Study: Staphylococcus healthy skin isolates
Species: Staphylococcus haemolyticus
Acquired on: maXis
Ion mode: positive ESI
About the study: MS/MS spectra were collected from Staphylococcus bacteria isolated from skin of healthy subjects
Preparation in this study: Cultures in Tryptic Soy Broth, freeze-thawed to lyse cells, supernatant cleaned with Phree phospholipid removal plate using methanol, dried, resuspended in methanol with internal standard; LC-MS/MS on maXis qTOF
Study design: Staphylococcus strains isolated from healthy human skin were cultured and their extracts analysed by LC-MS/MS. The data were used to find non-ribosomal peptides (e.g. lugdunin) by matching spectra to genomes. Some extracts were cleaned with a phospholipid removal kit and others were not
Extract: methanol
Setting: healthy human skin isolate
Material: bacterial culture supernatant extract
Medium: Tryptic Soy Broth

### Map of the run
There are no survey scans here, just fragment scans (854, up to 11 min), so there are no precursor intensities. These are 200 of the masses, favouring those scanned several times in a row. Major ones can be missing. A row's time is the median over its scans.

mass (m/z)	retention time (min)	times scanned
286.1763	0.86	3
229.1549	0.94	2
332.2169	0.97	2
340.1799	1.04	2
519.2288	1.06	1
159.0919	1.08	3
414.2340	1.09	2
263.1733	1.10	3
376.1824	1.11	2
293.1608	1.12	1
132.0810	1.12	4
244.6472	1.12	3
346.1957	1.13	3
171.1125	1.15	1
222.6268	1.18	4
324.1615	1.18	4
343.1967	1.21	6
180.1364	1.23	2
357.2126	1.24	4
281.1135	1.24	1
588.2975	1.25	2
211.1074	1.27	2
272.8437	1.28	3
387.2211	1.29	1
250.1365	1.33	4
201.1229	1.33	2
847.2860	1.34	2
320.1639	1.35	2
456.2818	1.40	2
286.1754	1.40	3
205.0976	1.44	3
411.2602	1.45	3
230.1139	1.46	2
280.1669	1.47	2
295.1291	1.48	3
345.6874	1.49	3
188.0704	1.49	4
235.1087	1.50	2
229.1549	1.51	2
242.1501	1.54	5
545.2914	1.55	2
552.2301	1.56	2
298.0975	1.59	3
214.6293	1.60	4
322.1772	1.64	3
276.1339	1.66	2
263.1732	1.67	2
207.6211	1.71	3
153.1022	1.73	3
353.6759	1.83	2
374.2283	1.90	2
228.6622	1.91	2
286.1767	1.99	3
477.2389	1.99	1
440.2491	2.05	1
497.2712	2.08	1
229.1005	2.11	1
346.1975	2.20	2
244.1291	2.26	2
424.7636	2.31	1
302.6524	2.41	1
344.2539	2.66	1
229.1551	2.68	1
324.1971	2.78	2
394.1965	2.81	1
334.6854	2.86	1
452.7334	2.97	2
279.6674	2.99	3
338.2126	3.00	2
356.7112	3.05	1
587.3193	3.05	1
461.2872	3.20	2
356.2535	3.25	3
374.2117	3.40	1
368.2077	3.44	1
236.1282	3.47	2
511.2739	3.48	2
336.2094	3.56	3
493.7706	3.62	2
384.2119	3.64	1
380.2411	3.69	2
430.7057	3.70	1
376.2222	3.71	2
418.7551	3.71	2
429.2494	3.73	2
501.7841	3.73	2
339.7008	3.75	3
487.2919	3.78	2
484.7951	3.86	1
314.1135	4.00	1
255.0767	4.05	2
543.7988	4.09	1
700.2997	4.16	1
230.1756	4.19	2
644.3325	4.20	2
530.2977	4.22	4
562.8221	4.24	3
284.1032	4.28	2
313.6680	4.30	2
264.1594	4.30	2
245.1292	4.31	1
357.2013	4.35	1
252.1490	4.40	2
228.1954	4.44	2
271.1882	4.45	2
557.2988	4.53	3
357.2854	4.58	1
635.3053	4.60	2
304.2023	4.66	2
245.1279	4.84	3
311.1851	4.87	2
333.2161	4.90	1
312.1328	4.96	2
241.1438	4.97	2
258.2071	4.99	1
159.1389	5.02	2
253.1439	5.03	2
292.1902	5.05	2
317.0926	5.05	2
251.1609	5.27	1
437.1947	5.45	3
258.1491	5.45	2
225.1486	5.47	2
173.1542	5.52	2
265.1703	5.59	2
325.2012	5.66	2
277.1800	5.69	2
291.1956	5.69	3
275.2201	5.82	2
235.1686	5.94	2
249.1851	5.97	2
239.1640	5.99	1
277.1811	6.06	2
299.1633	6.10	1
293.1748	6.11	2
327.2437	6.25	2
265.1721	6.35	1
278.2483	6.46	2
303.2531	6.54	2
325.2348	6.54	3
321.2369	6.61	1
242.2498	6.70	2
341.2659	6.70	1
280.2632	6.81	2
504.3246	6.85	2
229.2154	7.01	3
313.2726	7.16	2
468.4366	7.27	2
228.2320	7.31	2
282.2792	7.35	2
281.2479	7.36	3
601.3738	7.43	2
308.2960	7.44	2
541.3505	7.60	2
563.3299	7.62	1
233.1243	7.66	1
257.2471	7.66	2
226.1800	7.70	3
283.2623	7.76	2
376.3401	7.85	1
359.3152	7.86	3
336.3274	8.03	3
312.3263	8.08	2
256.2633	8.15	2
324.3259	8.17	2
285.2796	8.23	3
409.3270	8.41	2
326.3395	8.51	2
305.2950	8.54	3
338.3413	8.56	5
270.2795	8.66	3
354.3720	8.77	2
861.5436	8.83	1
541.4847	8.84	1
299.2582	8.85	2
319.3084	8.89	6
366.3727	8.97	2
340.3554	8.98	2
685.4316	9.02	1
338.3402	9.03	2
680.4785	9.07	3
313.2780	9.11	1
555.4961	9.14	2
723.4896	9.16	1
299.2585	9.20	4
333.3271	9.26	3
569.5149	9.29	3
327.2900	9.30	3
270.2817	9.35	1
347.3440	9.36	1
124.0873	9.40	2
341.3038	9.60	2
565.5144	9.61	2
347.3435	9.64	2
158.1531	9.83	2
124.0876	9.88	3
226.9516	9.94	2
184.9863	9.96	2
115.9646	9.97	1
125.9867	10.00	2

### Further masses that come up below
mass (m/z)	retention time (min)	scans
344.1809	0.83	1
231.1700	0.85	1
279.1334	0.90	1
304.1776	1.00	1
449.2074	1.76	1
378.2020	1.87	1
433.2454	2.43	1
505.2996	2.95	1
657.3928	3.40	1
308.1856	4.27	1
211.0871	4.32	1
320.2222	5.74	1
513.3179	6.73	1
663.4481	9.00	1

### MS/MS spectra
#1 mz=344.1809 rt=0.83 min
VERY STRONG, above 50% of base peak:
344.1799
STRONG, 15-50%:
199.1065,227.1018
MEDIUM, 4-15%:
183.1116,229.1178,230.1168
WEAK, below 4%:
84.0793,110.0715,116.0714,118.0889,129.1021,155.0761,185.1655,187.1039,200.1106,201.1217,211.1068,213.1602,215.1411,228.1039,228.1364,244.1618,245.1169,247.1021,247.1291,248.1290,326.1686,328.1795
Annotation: [M+H]+ of C15H25N3O6; a weak lead is Pro-Glu-Val, CC(C)C(NC(=O)C(CCC(=O)O)NC(=O)C1CCCN1)C(=O)O or something close to it. (p = 0.62). Class: Carboxylic acids and derivatives.
Peaks: 84.0793: C5H10N+; 110.0715: C5H8N3+; 116.0714: C5H10NO2+; 129.1021: C6H13N2O+; 183.1116: C9H15N2O2+; 185.1655: C10H21N2O+; 199.1065: C9H15N2O3+; 201.1217: C9H17N2O3+; 211.1068: C10H15N2O3+; 213.1602: C11H21N2O2+; 227.1018: C10H15N2O4+; 228.1364: C10H18N3O3+; 229.1178: C10H17N2O4+; 230.1168: C14H16NO2+; 247.1291: C10H19N2O5+; 248.1290: C14H18NO3+; 326.1686: C15H24N3O5+; 344.1799: C15H26N3O6+ (precursor)

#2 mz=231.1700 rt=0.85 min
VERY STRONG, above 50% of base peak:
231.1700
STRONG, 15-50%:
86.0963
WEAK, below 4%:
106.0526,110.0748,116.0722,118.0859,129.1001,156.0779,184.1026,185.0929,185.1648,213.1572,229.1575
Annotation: [M+H]+ of C11H22N2O3; a weak lead is H-Ile-Val-OH, CCC(C)C(N)C(=O)NC(C(=O)O)C(C)C or something close to it. (p = 0.55). Class: Carboxylic acids and derivatives.
Candidates for C11H22N2O3 [M+H]+, with the chance of each: H-Ile-Val-OH, CCC(C)C(N)C(=O)NC(C(=O)O)C(C)C 50%; Leucylvaline, CC(C)CC(N)C(=O)NC(C(=O)O)C(C)C 6%; other 44%
Peaks: 86.0963: C5H12N+; 116.0722: C5H10NO2+; 118.0859: C5H12NO2+; 185.1648: C10H21N2O+; 213.1572: C11H21N2O2+; 231.1700: C11H23N2O3+ (precursor)

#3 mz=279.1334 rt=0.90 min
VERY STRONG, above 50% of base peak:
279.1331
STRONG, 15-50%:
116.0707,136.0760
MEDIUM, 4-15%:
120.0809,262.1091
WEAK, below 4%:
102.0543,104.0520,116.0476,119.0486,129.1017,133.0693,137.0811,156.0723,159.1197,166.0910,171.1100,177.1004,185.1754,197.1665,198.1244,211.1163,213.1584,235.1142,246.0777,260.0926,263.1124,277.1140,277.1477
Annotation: [M+H]+ of C14H18N2O4. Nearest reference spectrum tyrosyl-proline, NC(Cc1ccc(O)cc1)C(=O)N1CCCC1C(=O)O; the fit is partial, so an isomer is as likely. Class: Carboxylic acids and derivatives.
Peaks: 116.0707: C5H10NO2+; 119.0486: C8H7O+; 120.0809: C8H10N+; 136.0760: C8H10NO+; 262.1091: C14H16NO4+; 279.1331: C14H19N2O4+ (precursor)

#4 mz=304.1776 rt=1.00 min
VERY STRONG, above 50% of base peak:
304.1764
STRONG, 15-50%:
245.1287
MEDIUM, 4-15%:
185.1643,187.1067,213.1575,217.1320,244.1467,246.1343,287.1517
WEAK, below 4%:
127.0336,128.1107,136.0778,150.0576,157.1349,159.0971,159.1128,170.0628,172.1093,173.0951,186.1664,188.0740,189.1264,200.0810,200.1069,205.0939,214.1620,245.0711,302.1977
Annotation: [M+H]+ of C15H21N5O2; a weak lead is N=C(N)NCCCC1NC(=O)C(Cc2ccccc2)NC1=O or something close to it. (p = 0.62).
Peaks: 159.1128: C7H15N2O2+; 172.1093: C7H14N3O2+; 173.0951: C12H13O+; 200.0810: C11H10N3O+; 200.1069: C13H14NO+; 217.1320: C13H17N2O+; 244.1467: C14H18N3O+; 245.1287: C14H17N2O2+; 287.1517: C15H19N4O2+; 304.1764: C15H22N5O2+ (precursor)

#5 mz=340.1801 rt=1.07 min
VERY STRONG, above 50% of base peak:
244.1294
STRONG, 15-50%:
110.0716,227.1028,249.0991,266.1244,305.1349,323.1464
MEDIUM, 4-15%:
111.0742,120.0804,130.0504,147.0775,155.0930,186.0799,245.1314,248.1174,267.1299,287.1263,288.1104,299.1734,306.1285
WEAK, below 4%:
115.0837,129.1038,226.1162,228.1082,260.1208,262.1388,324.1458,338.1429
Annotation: [M+H]+ of C18H21N5O2; a weak lead is Alogliptin, Cn1c(=O)cc(N2CCCC(N)C2)n(Cc2ccccc2C#N)c1=O or something close to it. This scan alone may not settle the call. (p = 0.52).
Candidates for C18H21N5O2 [M+H]+, with the chance of each: Alogliptin, Cn1c(=O)cc(N2CCCC(N)C2)n(Cc2ccccc2C#N)c1=O 31%; other 69%
Peaks: 110.0716: C5H8N3+; 120.0804: C8H10N+; 155.0930: C6H11N4O+; 248.1174: C16H14N3+; 249.0991: C16H13N2O+; 287.1263: C18H15N4+; 323.1464: C18H19N4O2+

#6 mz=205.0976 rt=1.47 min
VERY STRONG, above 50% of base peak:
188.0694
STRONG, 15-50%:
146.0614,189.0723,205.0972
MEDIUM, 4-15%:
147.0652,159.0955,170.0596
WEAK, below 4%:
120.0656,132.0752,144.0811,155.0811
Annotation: [M+H]+ of C11H12N2O2, probably Tryptophan, NC(Cc1c[nH]c2ccccc12)C(=O)O. (p = 0.82). Class: Indoles and derivatives.
Candidates for C11H12N2O2 [M+H]+, with the chance of each: Tryptophan, NC(Cc1c[nH]c2ccccc12)C(=O)O 82%; other 18%
Peaks: 146.0614: C9H8NO+; 170.0596: C11H8NO+; 188.0694: C11H10NO2+; 205.0972: C11H13N2O2+ (precursor)

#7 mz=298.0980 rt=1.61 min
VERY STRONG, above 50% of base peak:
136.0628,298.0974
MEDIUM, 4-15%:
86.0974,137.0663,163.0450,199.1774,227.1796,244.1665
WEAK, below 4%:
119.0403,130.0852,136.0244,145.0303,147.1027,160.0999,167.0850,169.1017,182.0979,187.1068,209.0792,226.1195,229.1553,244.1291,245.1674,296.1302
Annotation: Tentatively 5'-methylthioadenosine, CSCC1OC(n2cnc3c(N)ncnc32)C(O)C1O (C11H15N5O3S, [M+H]+). (p = 0.58).
Candidates for C11H15N5O3S [M+H]+, with the chance of each: 5'-methylthioadenosine, CSCC1OC(n2cnc3c(N)ncnc32)C(O)C1O 58%; CSC1C(O)C(CO)OC1n1cnc2c(N)ncnc21 9%; CC1(n2cnc3c(N)ncnc32)OC(CO)C(O)C1S 5%; other 28%
Peaks: 86.0974: C5H12N+; 298.0974: C11H16N5O3S+ (precursor)

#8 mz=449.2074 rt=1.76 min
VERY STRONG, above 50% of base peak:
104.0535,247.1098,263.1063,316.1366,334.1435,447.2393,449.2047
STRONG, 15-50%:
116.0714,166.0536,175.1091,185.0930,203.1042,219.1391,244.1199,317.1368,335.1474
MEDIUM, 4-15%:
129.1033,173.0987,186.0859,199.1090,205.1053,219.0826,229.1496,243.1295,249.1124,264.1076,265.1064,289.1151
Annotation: [M+H]+ of C18H32N4O7S; a weak lead is CSCCC(NC(=O)C(NC(=O)C(N)C(C)O)C(C)O)C(=O)N1CCCC1C(=O)O or something close to it. (p = 0.51). Class: Carboxylic acids and derivatives.
Candidates for C18H32N4O7S [M+H]+, with the chance of each: CSCCC(NC(=O)C(NC(=O)C(N)C(C)O)C(C)O)C(=O)N1CCCC1C(=O)O 38%; other 62%
Peaks: 104.0535: C4H10NS+; 116.0714: C5H10NO2+; 129.1033: C6H13N2O+; 166.0536: C5H12NO3S+; 173.0987: C9H17OS+; 175.1091: C7H15N2O3+; 185.0930: C8H13N2O3+; 186.0859: C7H12N3O3+; 199.1090: C9H15N2O3+; 229.1496: C10H21N4S+; 247.1098: C10H19N2O3S+; 263.1063: C10H19N2O4S+; 265.1064: C14H17O5+; 316.1366: C14H22NO7+; 334.1435: C13H24N3O5S+; 449.2047: C18H33N4O7S+ (precursor)

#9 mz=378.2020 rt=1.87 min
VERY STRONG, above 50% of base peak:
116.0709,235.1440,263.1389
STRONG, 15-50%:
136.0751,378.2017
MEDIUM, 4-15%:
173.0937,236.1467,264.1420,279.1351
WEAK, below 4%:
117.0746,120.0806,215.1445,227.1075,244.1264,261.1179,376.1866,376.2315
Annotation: [M+H]+ of C19H27N3O5; a weak lead is Val-Tyr-Pro, CC(C)C(N)C(=O)NC(Cc1ccc(O)cc1)C(=O)N1CCCC1C(=O)O or something close to it. (p = 0.50). Class: Carboxylic acids and derivatives.
Candidates for C19H27N3O5 [M+H]+, with the chance of each: Val-Tyr-Pro, CC(C)C(N)C(=O)NC(Cc1ccc(O)cc1)C(=O)N1CCCC1C(=O)O 13%; Tyr-Val-Pro, CC(C)C(NC(=O)C(N)Cc1ccc(O)cc1)C(=O)N1CCCC1C(=O)O 4%; other 83%
Peaks: 116.0709: C5H10NO2+; 136.0751: C8H10NO+; 235.1440: C13H19N2O2+; 263.1389: C14H19N2O3+; 279.1351: C14H19N2O4+; 378.2017: C19H28N3O5+ (precursor)

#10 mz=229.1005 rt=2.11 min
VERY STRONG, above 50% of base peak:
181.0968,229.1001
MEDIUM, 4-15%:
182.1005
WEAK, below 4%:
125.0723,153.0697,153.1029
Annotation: [M+H]+ of C10H16N2O2S; a weak lead is cyclo(methionylpropyl), CSCCC1NC(=O)C2CCCN2C1=O or something close to it. (p = 0.61). Class: Carboxylic acids and derivatives.
Peaks: 153.1029: C8H13N2O+; 181.0968: C9H13N2O2+; 229.1001: C10H17N2O2S+ (precursor)

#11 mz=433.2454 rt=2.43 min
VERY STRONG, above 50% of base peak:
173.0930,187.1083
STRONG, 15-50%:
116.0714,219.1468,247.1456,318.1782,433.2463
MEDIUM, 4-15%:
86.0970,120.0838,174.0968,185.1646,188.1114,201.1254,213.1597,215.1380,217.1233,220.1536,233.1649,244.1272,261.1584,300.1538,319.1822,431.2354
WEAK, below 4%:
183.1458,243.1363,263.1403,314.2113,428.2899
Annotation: [M+H]+ of C22H32N4O5; a weak lead is CC(NC(=O)C(NC(=O)C(N)Cc1ccccc1)C(C)C)C(=O)N1CCCC1C(=O)O or something close to it. (p = 0.50).
Candidates for C22H32N4O5 [M+H]+, with the chance of each: CC(NC(=O)C(NC(=O)C(N)Cc1ccccc1)C(C)C)C(=O)N1CCCC1C(=O)O 38%; other 62%
Peaks: 86.0970: C5H12N+; 116.0714: C5H10NO2+; 173.0930: C7H13N2O3+; 185.1646: C10H21N2O+; 187.1083: C8H15N2O3+; 213.1597: C11H21N2O2+; 215.1380: C10H19N2O3+; 217.1233: C14H17O2+; 220.1536: C10H22NO4+; 233.1649: C14H21N2O+; 244.1272: C10H18N3O4+; 300.1538: C13H22N3O5+; 318.1782: C17H24N3O3+; 433.2463: C22H33N4O5+ (precursor)

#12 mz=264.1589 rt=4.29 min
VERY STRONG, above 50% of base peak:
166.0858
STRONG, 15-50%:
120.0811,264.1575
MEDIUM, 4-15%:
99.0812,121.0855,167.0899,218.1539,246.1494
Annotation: [M+H]+, C15H21NO3, CCCCCC(=O)NC(Cc1ccccc1)C(=O)O, Phe-C6:0 [level 2].
Peaks: 99.0812: C6H11O+; 120.0811: C8H10N+ phenylalanine immonium; 166.0858: C9H12NO2+; 218.1539: C14H20NO+; 264.1575: C15H22NO3+ (precursor)

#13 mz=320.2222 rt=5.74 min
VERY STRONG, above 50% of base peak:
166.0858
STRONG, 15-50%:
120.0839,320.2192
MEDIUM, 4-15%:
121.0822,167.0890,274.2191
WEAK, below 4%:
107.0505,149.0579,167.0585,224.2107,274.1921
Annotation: [M+H]+ of C19H29NO3, probably Phe-C10:0, CCCCCCCCCC(=O)NC(Cc1ccccc1)C(=O)O. (p = 0.76). Class: Carboxylic acids and derivatives.
Candidates for C19H29NO3 [M+H]+, with the chance of each: Phe-C10:0, CCCCCCCCCC(=O)NC(Cc1ccccc1)C(=O)O 76%; other 24%
Peaks: 166.0858: C9H12NO2+; 274.2191: C18H28NO+; 320.2192: C19H30NO3+ (precursor)

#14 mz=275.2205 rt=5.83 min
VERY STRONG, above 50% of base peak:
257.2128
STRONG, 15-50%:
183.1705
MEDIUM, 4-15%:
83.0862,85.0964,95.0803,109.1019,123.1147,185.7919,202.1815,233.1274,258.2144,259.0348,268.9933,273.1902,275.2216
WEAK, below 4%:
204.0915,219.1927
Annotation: Likely the lipid MG 12:0 (C15H30O4, [M+H]+). This scan alone may not settle the call. (p = 0.82).
Peaks: 83.0862: C6H11+; 109.1019: C8H13+; 257.2128: C15H29O3+; 275.2216: C15H31O4+ (precursor)

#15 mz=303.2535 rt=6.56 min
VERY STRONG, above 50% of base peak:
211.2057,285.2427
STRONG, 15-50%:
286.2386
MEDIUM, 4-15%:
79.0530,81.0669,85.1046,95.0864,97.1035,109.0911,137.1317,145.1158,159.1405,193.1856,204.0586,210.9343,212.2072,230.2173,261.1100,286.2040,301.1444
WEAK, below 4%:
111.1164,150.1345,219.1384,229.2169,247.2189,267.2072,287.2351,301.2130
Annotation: Tentatively the lipid MG 14:0 (C17H34O4, [M+H]+). (p = 0.58).
Peaks: 79.0530: C6H7+; 95.0864: C7H11+; 137.1317: C10H17+; 211.2057: C14H27O+; 285.2427: C17H33O3+

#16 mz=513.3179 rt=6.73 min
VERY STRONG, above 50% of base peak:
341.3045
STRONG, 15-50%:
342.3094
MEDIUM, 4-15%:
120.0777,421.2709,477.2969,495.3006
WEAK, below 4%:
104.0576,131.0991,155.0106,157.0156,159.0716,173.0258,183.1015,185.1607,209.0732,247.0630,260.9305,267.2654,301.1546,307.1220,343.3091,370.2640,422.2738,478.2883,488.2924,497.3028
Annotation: Likely the lipid LPG 18:0 (C24H49O9P, [M+H]+). (p = 0.73).
Peaks: 341.3045: C21H41O3+; 421.2709: C21H42O6P+; 477.2969: C24H46O7P+

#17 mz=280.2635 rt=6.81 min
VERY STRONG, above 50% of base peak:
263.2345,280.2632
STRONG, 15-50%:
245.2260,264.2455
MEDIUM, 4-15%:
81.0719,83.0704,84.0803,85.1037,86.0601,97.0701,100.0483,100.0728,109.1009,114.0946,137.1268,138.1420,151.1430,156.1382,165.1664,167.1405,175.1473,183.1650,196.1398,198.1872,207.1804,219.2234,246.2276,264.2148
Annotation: Tentatively the lipid FA 18:2 amide (C18H33NO, [M+H]+). (p = 0.58).
Peaks: 84.0803: C5H10N+; 86.0601: C4H8NO+; 109.1009: C8H13+; 156.1382: C9H18NO+; 198.1872: C12H24NO+; 245.2260: C18H29+; 263.2345: C18H31O+; 280.2632: C18H34NO+ (precursor)

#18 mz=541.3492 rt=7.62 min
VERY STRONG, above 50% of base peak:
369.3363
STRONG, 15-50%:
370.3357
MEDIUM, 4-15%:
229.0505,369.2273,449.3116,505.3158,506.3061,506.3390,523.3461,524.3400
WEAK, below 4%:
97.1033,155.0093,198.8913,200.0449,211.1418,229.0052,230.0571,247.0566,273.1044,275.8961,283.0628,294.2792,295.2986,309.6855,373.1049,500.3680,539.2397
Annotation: Likely the lipid LPG 20:0 (C26H53O9P, [M+H]+). (p = 0.79).
Peaks: 369.3363: C23H45O3+

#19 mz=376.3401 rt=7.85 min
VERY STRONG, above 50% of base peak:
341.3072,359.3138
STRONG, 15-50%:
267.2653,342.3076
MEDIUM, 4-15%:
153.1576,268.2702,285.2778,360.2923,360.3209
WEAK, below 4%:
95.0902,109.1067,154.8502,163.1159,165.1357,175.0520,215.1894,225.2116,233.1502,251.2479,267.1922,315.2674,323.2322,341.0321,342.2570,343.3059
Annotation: Tentatively the lipid MG 18:0 (C21H42O4, [M+NH4]+). (p = 0.64).
Peaks: 267.2653: C18H35O+; 285.2778: C18H37O2+; 341.3072: C21H41O3+; 359.3138: C21H43O4+

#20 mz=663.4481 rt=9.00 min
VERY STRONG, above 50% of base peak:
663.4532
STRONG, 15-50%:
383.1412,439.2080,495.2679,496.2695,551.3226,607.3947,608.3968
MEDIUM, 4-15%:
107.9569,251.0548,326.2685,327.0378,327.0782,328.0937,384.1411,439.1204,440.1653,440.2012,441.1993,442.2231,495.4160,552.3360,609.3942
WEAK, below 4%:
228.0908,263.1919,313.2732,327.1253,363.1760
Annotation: [M+H]+ of C42H63O4P, probably Tris(2,4-di-tert-butylphenyl)phosphate, CC(C)(C)c1ccc(OP(=O)(Oc2ccc(C(C)(C)C)cc2C(C)(C)C)Oc2ccc(C(C)(C)C)cc2C(C)(C)C)c(C(C)(C)C)c1. (p = 0.80). Class: Organic phosphoric acids and derivatives.
Candidates for C42H63O4P [M+H]+, with the chance of each: Tris(2,4-di-tert-butylphenyl)phosphate, CC(C)(C)c1ccc(OP(=O)(Oc2ccc(C(C)(C)C)cc2C(C)(C)C)Oc2ccc(C(C)(C)C)cc2C(C)(C)C)c(C(C)(C)C)c1 80%; other 20%
Peaks: 363.1760: C27H23O+; 383.1412: C22H24O4P+; 495.2679: C30H40O4P+; 551.3226: C34H48O4P+; 607.3947: C38H56O4P+; 663.4532: C42H64O4P+ (precursor)

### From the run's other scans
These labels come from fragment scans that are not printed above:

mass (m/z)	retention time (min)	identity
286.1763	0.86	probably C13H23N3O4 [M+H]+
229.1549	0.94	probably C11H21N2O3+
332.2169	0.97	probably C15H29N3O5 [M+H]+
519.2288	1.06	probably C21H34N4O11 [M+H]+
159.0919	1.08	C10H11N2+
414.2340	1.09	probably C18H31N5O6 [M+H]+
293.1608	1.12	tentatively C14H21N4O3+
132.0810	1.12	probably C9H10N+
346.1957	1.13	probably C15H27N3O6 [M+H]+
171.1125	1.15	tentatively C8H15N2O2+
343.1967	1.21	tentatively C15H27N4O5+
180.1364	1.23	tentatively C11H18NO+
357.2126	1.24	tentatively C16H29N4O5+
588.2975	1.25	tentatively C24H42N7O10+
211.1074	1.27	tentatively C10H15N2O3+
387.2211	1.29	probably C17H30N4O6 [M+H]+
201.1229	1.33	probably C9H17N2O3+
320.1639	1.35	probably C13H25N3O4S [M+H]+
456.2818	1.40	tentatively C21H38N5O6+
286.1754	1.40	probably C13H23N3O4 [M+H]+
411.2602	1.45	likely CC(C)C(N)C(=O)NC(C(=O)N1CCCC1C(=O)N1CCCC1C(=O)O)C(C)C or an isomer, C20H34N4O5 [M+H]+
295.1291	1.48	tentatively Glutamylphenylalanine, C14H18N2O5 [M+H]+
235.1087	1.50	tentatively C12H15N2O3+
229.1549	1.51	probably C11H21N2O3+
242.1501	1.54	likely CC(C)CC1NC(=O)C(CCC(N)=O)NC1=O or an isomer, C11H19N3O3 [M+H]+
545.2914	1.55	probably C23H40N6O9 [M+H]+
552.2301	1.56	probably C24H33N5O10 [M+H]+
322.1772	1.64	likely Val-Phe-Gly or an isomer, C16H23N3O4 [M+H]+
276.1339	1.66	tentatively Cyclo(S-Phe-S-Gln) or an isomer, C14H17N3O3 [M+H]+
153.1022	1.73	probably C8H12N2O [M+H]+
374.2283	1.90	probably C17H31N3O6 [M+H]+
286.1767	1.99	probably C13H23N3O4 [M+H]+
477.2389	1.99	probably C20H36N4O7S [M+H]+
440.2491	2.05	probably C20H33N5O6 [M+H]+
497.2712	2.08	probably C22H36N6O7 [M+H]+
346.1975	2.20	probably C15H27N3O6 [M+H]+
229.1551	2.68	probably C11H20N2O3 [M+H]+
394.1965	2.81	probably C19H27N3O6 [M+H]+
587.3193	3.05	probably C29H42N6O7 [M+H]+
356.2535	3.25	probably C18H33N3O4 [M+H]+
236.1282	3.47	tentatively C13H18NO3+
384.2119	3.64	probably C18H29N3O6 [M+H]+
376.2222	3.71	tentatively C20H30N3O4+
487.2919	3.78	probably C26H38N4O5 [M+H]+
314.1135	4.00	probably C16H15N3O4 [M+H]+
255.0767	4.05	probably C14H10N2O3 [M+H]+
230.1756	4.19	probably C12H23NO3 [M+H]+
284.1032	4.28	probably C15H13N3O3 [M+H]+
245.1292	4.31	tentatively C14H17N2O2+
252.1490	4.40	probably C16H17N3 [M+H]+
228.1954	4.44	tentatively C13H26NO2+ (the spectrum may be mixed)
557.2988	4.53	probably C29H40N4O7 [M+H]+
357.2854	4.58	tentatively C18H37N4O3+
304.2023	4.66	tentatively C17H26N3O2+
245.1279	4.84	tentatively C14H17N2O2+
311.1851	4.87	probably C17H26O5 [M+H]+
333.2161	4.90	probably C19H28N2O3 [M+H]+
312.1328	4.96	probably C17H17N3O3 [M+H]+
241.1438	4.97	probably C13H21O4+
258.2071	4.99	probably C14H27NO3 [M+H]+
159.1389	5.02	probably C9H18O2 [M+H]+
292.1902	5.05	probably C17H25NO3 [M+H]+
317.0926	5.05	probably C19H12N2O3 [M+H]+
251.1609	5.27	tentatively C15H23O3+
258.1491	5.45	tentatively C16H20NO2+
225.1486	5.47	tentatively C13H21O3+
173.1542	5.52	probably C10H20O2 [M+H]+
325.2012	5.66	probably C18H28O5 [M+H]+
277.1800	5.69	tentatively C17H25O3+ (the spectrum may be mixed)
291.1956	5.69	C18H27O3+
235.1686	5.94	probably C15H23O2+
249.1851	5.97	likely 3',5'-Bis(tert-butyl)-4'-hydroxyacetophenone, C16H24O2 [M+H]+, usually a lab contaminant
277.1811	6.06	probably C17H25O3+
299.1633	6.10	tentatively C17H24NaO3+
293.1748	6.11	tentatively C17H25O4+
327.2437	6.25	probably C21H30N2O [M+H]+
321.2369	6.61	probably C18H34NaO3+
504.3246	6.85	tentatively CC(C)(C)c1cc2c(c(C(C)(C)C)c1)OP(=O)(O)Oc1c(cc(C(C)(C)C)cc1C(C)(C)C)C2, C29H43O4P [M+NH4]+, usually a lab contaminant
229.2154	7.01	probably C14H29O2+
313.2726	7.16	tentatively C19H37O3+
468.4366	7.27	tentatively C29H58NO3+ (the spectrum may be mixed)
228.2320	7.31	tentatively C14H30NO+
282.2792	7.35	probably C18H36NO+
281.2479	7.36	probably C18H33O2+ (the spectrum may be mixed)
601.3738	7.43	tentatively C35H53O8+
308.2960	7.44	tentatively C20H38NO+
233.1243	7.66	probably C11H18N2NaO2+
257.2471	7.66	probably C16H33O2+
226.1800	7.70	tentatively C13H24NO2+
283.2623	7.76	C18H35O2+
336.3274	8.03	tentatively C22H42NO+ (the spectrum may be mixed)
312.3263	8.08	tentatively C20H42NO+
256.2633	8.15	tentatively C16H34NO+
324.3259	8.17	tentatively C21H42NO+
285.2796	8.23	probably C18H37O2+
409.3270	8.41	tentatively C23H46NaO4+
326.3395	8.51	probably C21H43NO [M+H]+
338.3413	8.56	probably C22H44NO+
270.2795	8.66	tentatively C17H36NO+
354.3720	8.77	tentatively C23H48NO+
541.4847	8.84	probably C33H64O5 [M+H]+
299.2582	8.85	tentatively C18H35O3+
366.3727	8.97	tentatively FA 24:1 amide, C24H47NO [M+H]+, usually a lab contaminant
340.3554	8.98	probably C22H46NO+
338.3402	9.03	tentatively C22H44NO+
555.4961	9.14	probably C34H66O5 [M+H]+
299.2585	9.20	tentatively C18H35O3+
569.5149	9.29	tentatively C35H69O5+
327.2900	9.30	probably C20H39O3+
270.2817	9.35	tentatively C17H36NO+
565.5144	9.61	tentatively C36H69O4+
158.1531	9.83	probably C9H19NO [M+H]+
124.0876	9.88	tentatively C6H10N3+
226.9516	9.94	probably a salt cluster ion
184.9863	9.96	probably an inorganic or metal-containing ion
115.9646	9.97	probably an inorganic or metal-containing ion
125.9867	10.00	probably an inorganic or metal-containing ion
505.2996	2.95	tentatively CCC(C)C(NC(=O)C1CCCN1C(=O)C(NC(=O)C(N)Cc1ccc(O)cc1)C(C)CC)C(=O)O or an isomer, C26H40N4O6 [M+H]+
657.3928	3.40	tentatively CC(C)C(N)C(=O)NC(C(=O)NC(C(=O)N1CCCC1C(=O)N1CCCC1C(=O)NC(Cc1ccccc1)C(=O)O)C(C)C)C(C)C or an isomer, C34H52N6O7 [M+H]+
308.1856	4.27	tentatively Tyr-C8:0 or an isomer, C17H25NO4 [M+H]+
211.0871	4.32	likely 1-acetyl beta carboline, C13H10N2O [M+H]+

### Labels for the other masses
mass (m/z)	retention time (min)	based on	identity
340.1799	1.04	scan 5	tentatively Alogliptin or an isomer, C18H21N5O2 [M+H]+
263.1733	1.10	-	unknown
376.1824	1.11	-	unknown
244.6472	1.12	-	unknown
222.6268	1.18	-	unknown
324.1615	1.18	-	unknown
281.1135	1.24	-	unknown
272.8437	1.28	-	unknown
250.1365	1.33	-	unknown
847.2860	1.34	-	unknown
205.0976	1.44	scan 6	likely Tryptophan, C11H12N2O2 [M+H]+
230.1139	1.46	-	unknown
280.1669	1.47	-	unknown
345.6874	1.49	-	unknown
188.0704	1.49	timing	probably [M+H-NH3]+ of the molecule that gives 205.0976 (likely Tryptophan)
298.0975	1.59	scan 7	tentatively 5'-methylthioadenosine, C11H15N5O3S [M+H]+
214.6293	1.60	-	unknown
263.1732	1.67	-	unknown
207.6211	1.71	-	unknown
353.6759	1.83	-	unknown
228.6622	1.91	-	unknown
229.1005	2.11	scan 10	tentatively cyclo(methionylpropyl) or an isomer, C10H16N2O2S [M+H]+
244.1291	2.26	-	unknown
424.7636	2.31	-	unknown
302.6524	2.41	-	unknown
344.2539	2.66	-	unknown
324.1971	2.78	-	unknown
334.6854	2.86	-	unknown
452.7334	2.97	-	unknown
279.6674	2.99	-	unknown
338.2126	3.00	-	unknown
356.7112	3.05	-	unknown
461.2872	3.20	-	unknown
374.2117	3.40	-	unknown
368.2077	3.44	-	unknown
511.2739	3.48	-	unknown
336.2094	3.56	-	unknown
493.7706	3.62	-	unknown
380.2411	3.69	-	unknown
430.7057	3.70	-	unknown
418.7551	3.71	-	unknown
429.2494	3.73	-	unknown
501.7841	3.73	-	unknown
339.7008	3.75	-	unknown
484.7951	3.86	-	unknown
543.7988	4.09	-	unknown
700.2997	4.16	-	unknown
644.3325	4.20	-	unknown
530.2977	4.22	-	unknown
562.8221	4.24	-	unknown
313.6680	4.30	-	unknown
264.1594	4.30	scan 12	putatively Phe-C6:0, C15H21NO3 [M+H]+
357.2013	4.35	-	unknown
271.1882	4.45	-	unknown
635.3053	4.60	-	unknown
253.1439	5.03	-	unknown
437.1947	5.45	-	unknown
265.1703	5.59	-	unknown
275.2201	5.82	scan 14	likely MG 12:0, C15H30O4 [M+H]+
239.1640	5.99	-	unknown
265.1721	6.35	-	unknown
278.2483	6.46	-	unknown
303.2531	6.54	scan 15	tentatively MG 14:0, C17H34O4 [M+H]+
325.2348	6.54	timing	probably [M+Na]+ of the molecule that gives 303.2531 (tentatively MG 14:0)
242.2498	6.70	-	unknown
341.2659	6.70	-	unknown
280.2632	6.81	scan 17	tentatively FA 18:2 amide, C18H33NO [M+H]+
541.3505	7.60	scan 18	likely LPG 20:0, C26H53O9P [M+H]+
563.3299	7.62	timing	probably [M+Na]+ of the molecule that gives 541.3505 (likely LPG 20:0)
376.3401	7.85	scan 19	tentatively MG 18:0, C21H42O4 [M+NH4]+
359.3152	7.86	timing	probably [M+H]+ of the molecule that gives 376.3401 (tentatively MG 18:0)
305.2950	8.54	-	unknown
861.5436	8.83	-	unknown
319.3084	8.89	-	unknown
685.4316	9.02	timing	probably [M+Na]+ of the molecule that gives 663.4481 (likely Tris(2,4-di-tert-butylphenyl)phosphate), usually a lab contaminant
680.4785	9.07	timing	probably [M+NH4]+ of the molecule that gives 663.4481 (likely Tris(2,4-di-tert-butylphenyl)phosphate), usually a lab contaminant
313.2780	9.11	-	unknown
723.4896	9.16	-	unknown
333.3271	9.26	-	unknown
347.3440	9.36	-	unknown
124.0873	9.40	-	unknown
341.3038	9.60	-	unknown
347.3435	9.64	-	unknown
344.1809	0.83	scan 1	tentatively Pro-Glu-Val or an isomer, C15H25N3O6 [M+H]+
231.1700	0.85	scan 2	tentatively H-Ile-Val-OH or an isomer, C11H22N2O3 [M+H]+
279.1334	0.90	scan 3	tentatively tyrosyl-proline or an isomer, C14H18N2O4 [M+H]+
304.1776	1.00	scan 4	tentatively N=C(N)NCCCC1NC(=O)C(Cc2ccccc2)NC1=O or an isomer, C15H21N5O2 [M+H]+
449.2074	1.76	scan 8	tentatively CSCCC(NC(=O)C(NC(=O)C(N)C(C)O)C(C)O)C(=O)N1CCCC1C(=O)O or an isomer, C18H32N4O7S [M+H]+
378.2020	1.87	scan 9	tentatively Val-Tyr-Pro or an isomer, C19H27N3O5 [M+H]+
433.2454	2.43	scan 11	tentatively CC(NC(=O)C(NC(=O)C(N)Cc1ccccc1)C(C)C)C(=O)N1CCCC1C(=O)O or an isomer, C22H32N4O5 [M+H]+
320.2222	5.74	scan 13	likely Phe-C10:0, C19H29NO3 [M+H]+
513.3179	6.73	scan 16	likely LPG 18:0, C24H49O9P [M+H]+
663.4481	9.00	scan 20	likely Tris(2,4-di-tert-butylphenyl)phosphate, C42H63O4P [M+H]+, usually a lab contaminant

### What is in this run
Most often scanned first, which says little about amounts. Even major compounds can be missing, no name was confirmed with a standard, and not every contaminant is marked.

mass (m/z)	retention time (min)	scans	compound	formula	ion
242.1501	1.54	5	likely CC(C)CC1NC(=O)C(CCC(N)=O)NC1=O or an isomer	C11H19N3O3	[M+H]+
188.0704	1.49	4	likely Tryptophan	C11H12N2O2	probably [M+H-NH3]+
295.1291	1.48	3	tentatively Glutamylphenylalanine	C14H18N2O5	[M+H]+
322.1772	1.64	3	likely Val-Phe-Gly or an isomer	C16H23N3O4	[M+H]+
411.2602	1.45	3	likely CC(C)C(N)C(=O)NC(C(=O)N1CCCC1C(=O)N1CCCC1C(=O)O)C(C)C or an isomer	C20H34N4O5	[M+H]+
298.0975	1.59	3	tentatively 5'-methylthioadenosine	C11H15N5O3S	[M+H]+
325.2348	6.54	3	tentatively MG 14:0	C17H34O4	probably [M+Na]+
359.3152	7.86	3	tentatively MG 18:0	C21H42O4	probably [M+H]+
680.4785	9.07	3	likely Tris(2,4-di-tert-butylphenyl)phosphate, usually a lab contaminant	C42H63O4P	probably [M+NH4]+
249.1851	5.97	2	likely 3',5'-Bis(tert-butyl)-4'-hydroxyacetophenone, usually a lab contaminant	C16H24O2	[M+H]+
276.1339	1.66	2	tentatively Cyclo(S-Phe-S-Gln) or an isomer	C14H17N3O3	[M+H]+
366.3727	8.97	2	tentatively FA 24:1 amide, usually a lab contaminant	C24H47NO	[M+H]+
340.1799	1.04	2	tentatively Alogliptin or an isomer	C18H21N5O2	[M+H]+
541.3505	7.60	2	likely LPG 20:0	C26H53O9P	[M+H]+
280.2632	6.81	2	tentatively FA 18:2 amide	C18H33NO	[M+H]+
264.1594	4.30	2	putatively Phe-C6:0	C15H21NO3	[M+H]+
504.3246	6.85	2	tentatively CC(C)(C)c1cc2c(c(C(C)(C)C)c1)OP(=O)(O)Oc1c(cc(C(C)(C)C)cc1C(C)(C)C)C2, usually a lab contaminant	C29H43O4P	[M+NH4]+
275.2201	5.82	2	likely MG 12:0	C15H30O4	[M+H]+
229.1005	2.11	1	tentatively cyclo(methionylpropyl) or an isomer	C10H16N2O2S	[M+H]+
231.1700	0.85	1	tentatively H-Ile-Val-OH or an isomer	C11H22N2O3	[M+H]+
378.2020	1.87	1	tentatively Val-Tyr-Pro or an isomer	C19H27N3O5	[M+H]+
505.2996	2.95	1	tentatively CCC(C)C(NC(=O)C1CCCN1C(=O)C(NC(=O)C(N)Cc1ccc(O)cc1)C(C)CC)C(=O)O or an isomer	C26H40N4O6	[M+H]+
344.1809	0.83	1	tentatively Pro-Glu-Val or an isomer	C15H25N3O6	[M+H]+
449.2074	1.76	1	tentatively CSCCC(NC(=O)C(NC(=O)C(N)C(C)O)C(C)O)C(=O)N1CCCC1C(=O)O or an isomer	C18H32N4O7S	[M+H]+
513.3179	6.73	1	likely LPG 18:0	C24H49O9P	[M+H]+
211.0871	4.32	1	likely 1-acetyl beta carboline	C13H10N2O	[M+H]+
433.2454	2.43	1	tentatively CC(NC(=O)C(NC(=O)C(N)Cc1ccccc1)C(C)C)C(=O)N1CCCC1C(=O)O or an isomer	C22H32N4O5	[M+H]+
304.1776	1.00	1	tentatively N=C(N)NCCCC1NC(=O)C(Cc2ccccc2)NC1=O or an isomer	C15H21N5O2	[M+H]+
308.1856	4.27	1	tentatively Tyr-C8:0 or an isomer	C17H25NO4	[M+H]+
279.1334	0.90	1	tentatively tyrosyl-proline or an isomer	C14H18N2O4	[M+H]+
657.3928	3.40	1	tentatively CC(C)C(N)C(=O)NC(C(=O)NC(C(=O)N1CCCC1C(=O)N1CCCC1C(=O)NC(Cc1ccccc1)C(=O)O)C(C)C)C(C)C or an isomer	C34H52N6O7	[M+H]+
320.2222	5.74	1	likely Phe-C10:0	C19H29NO3	[M+H]+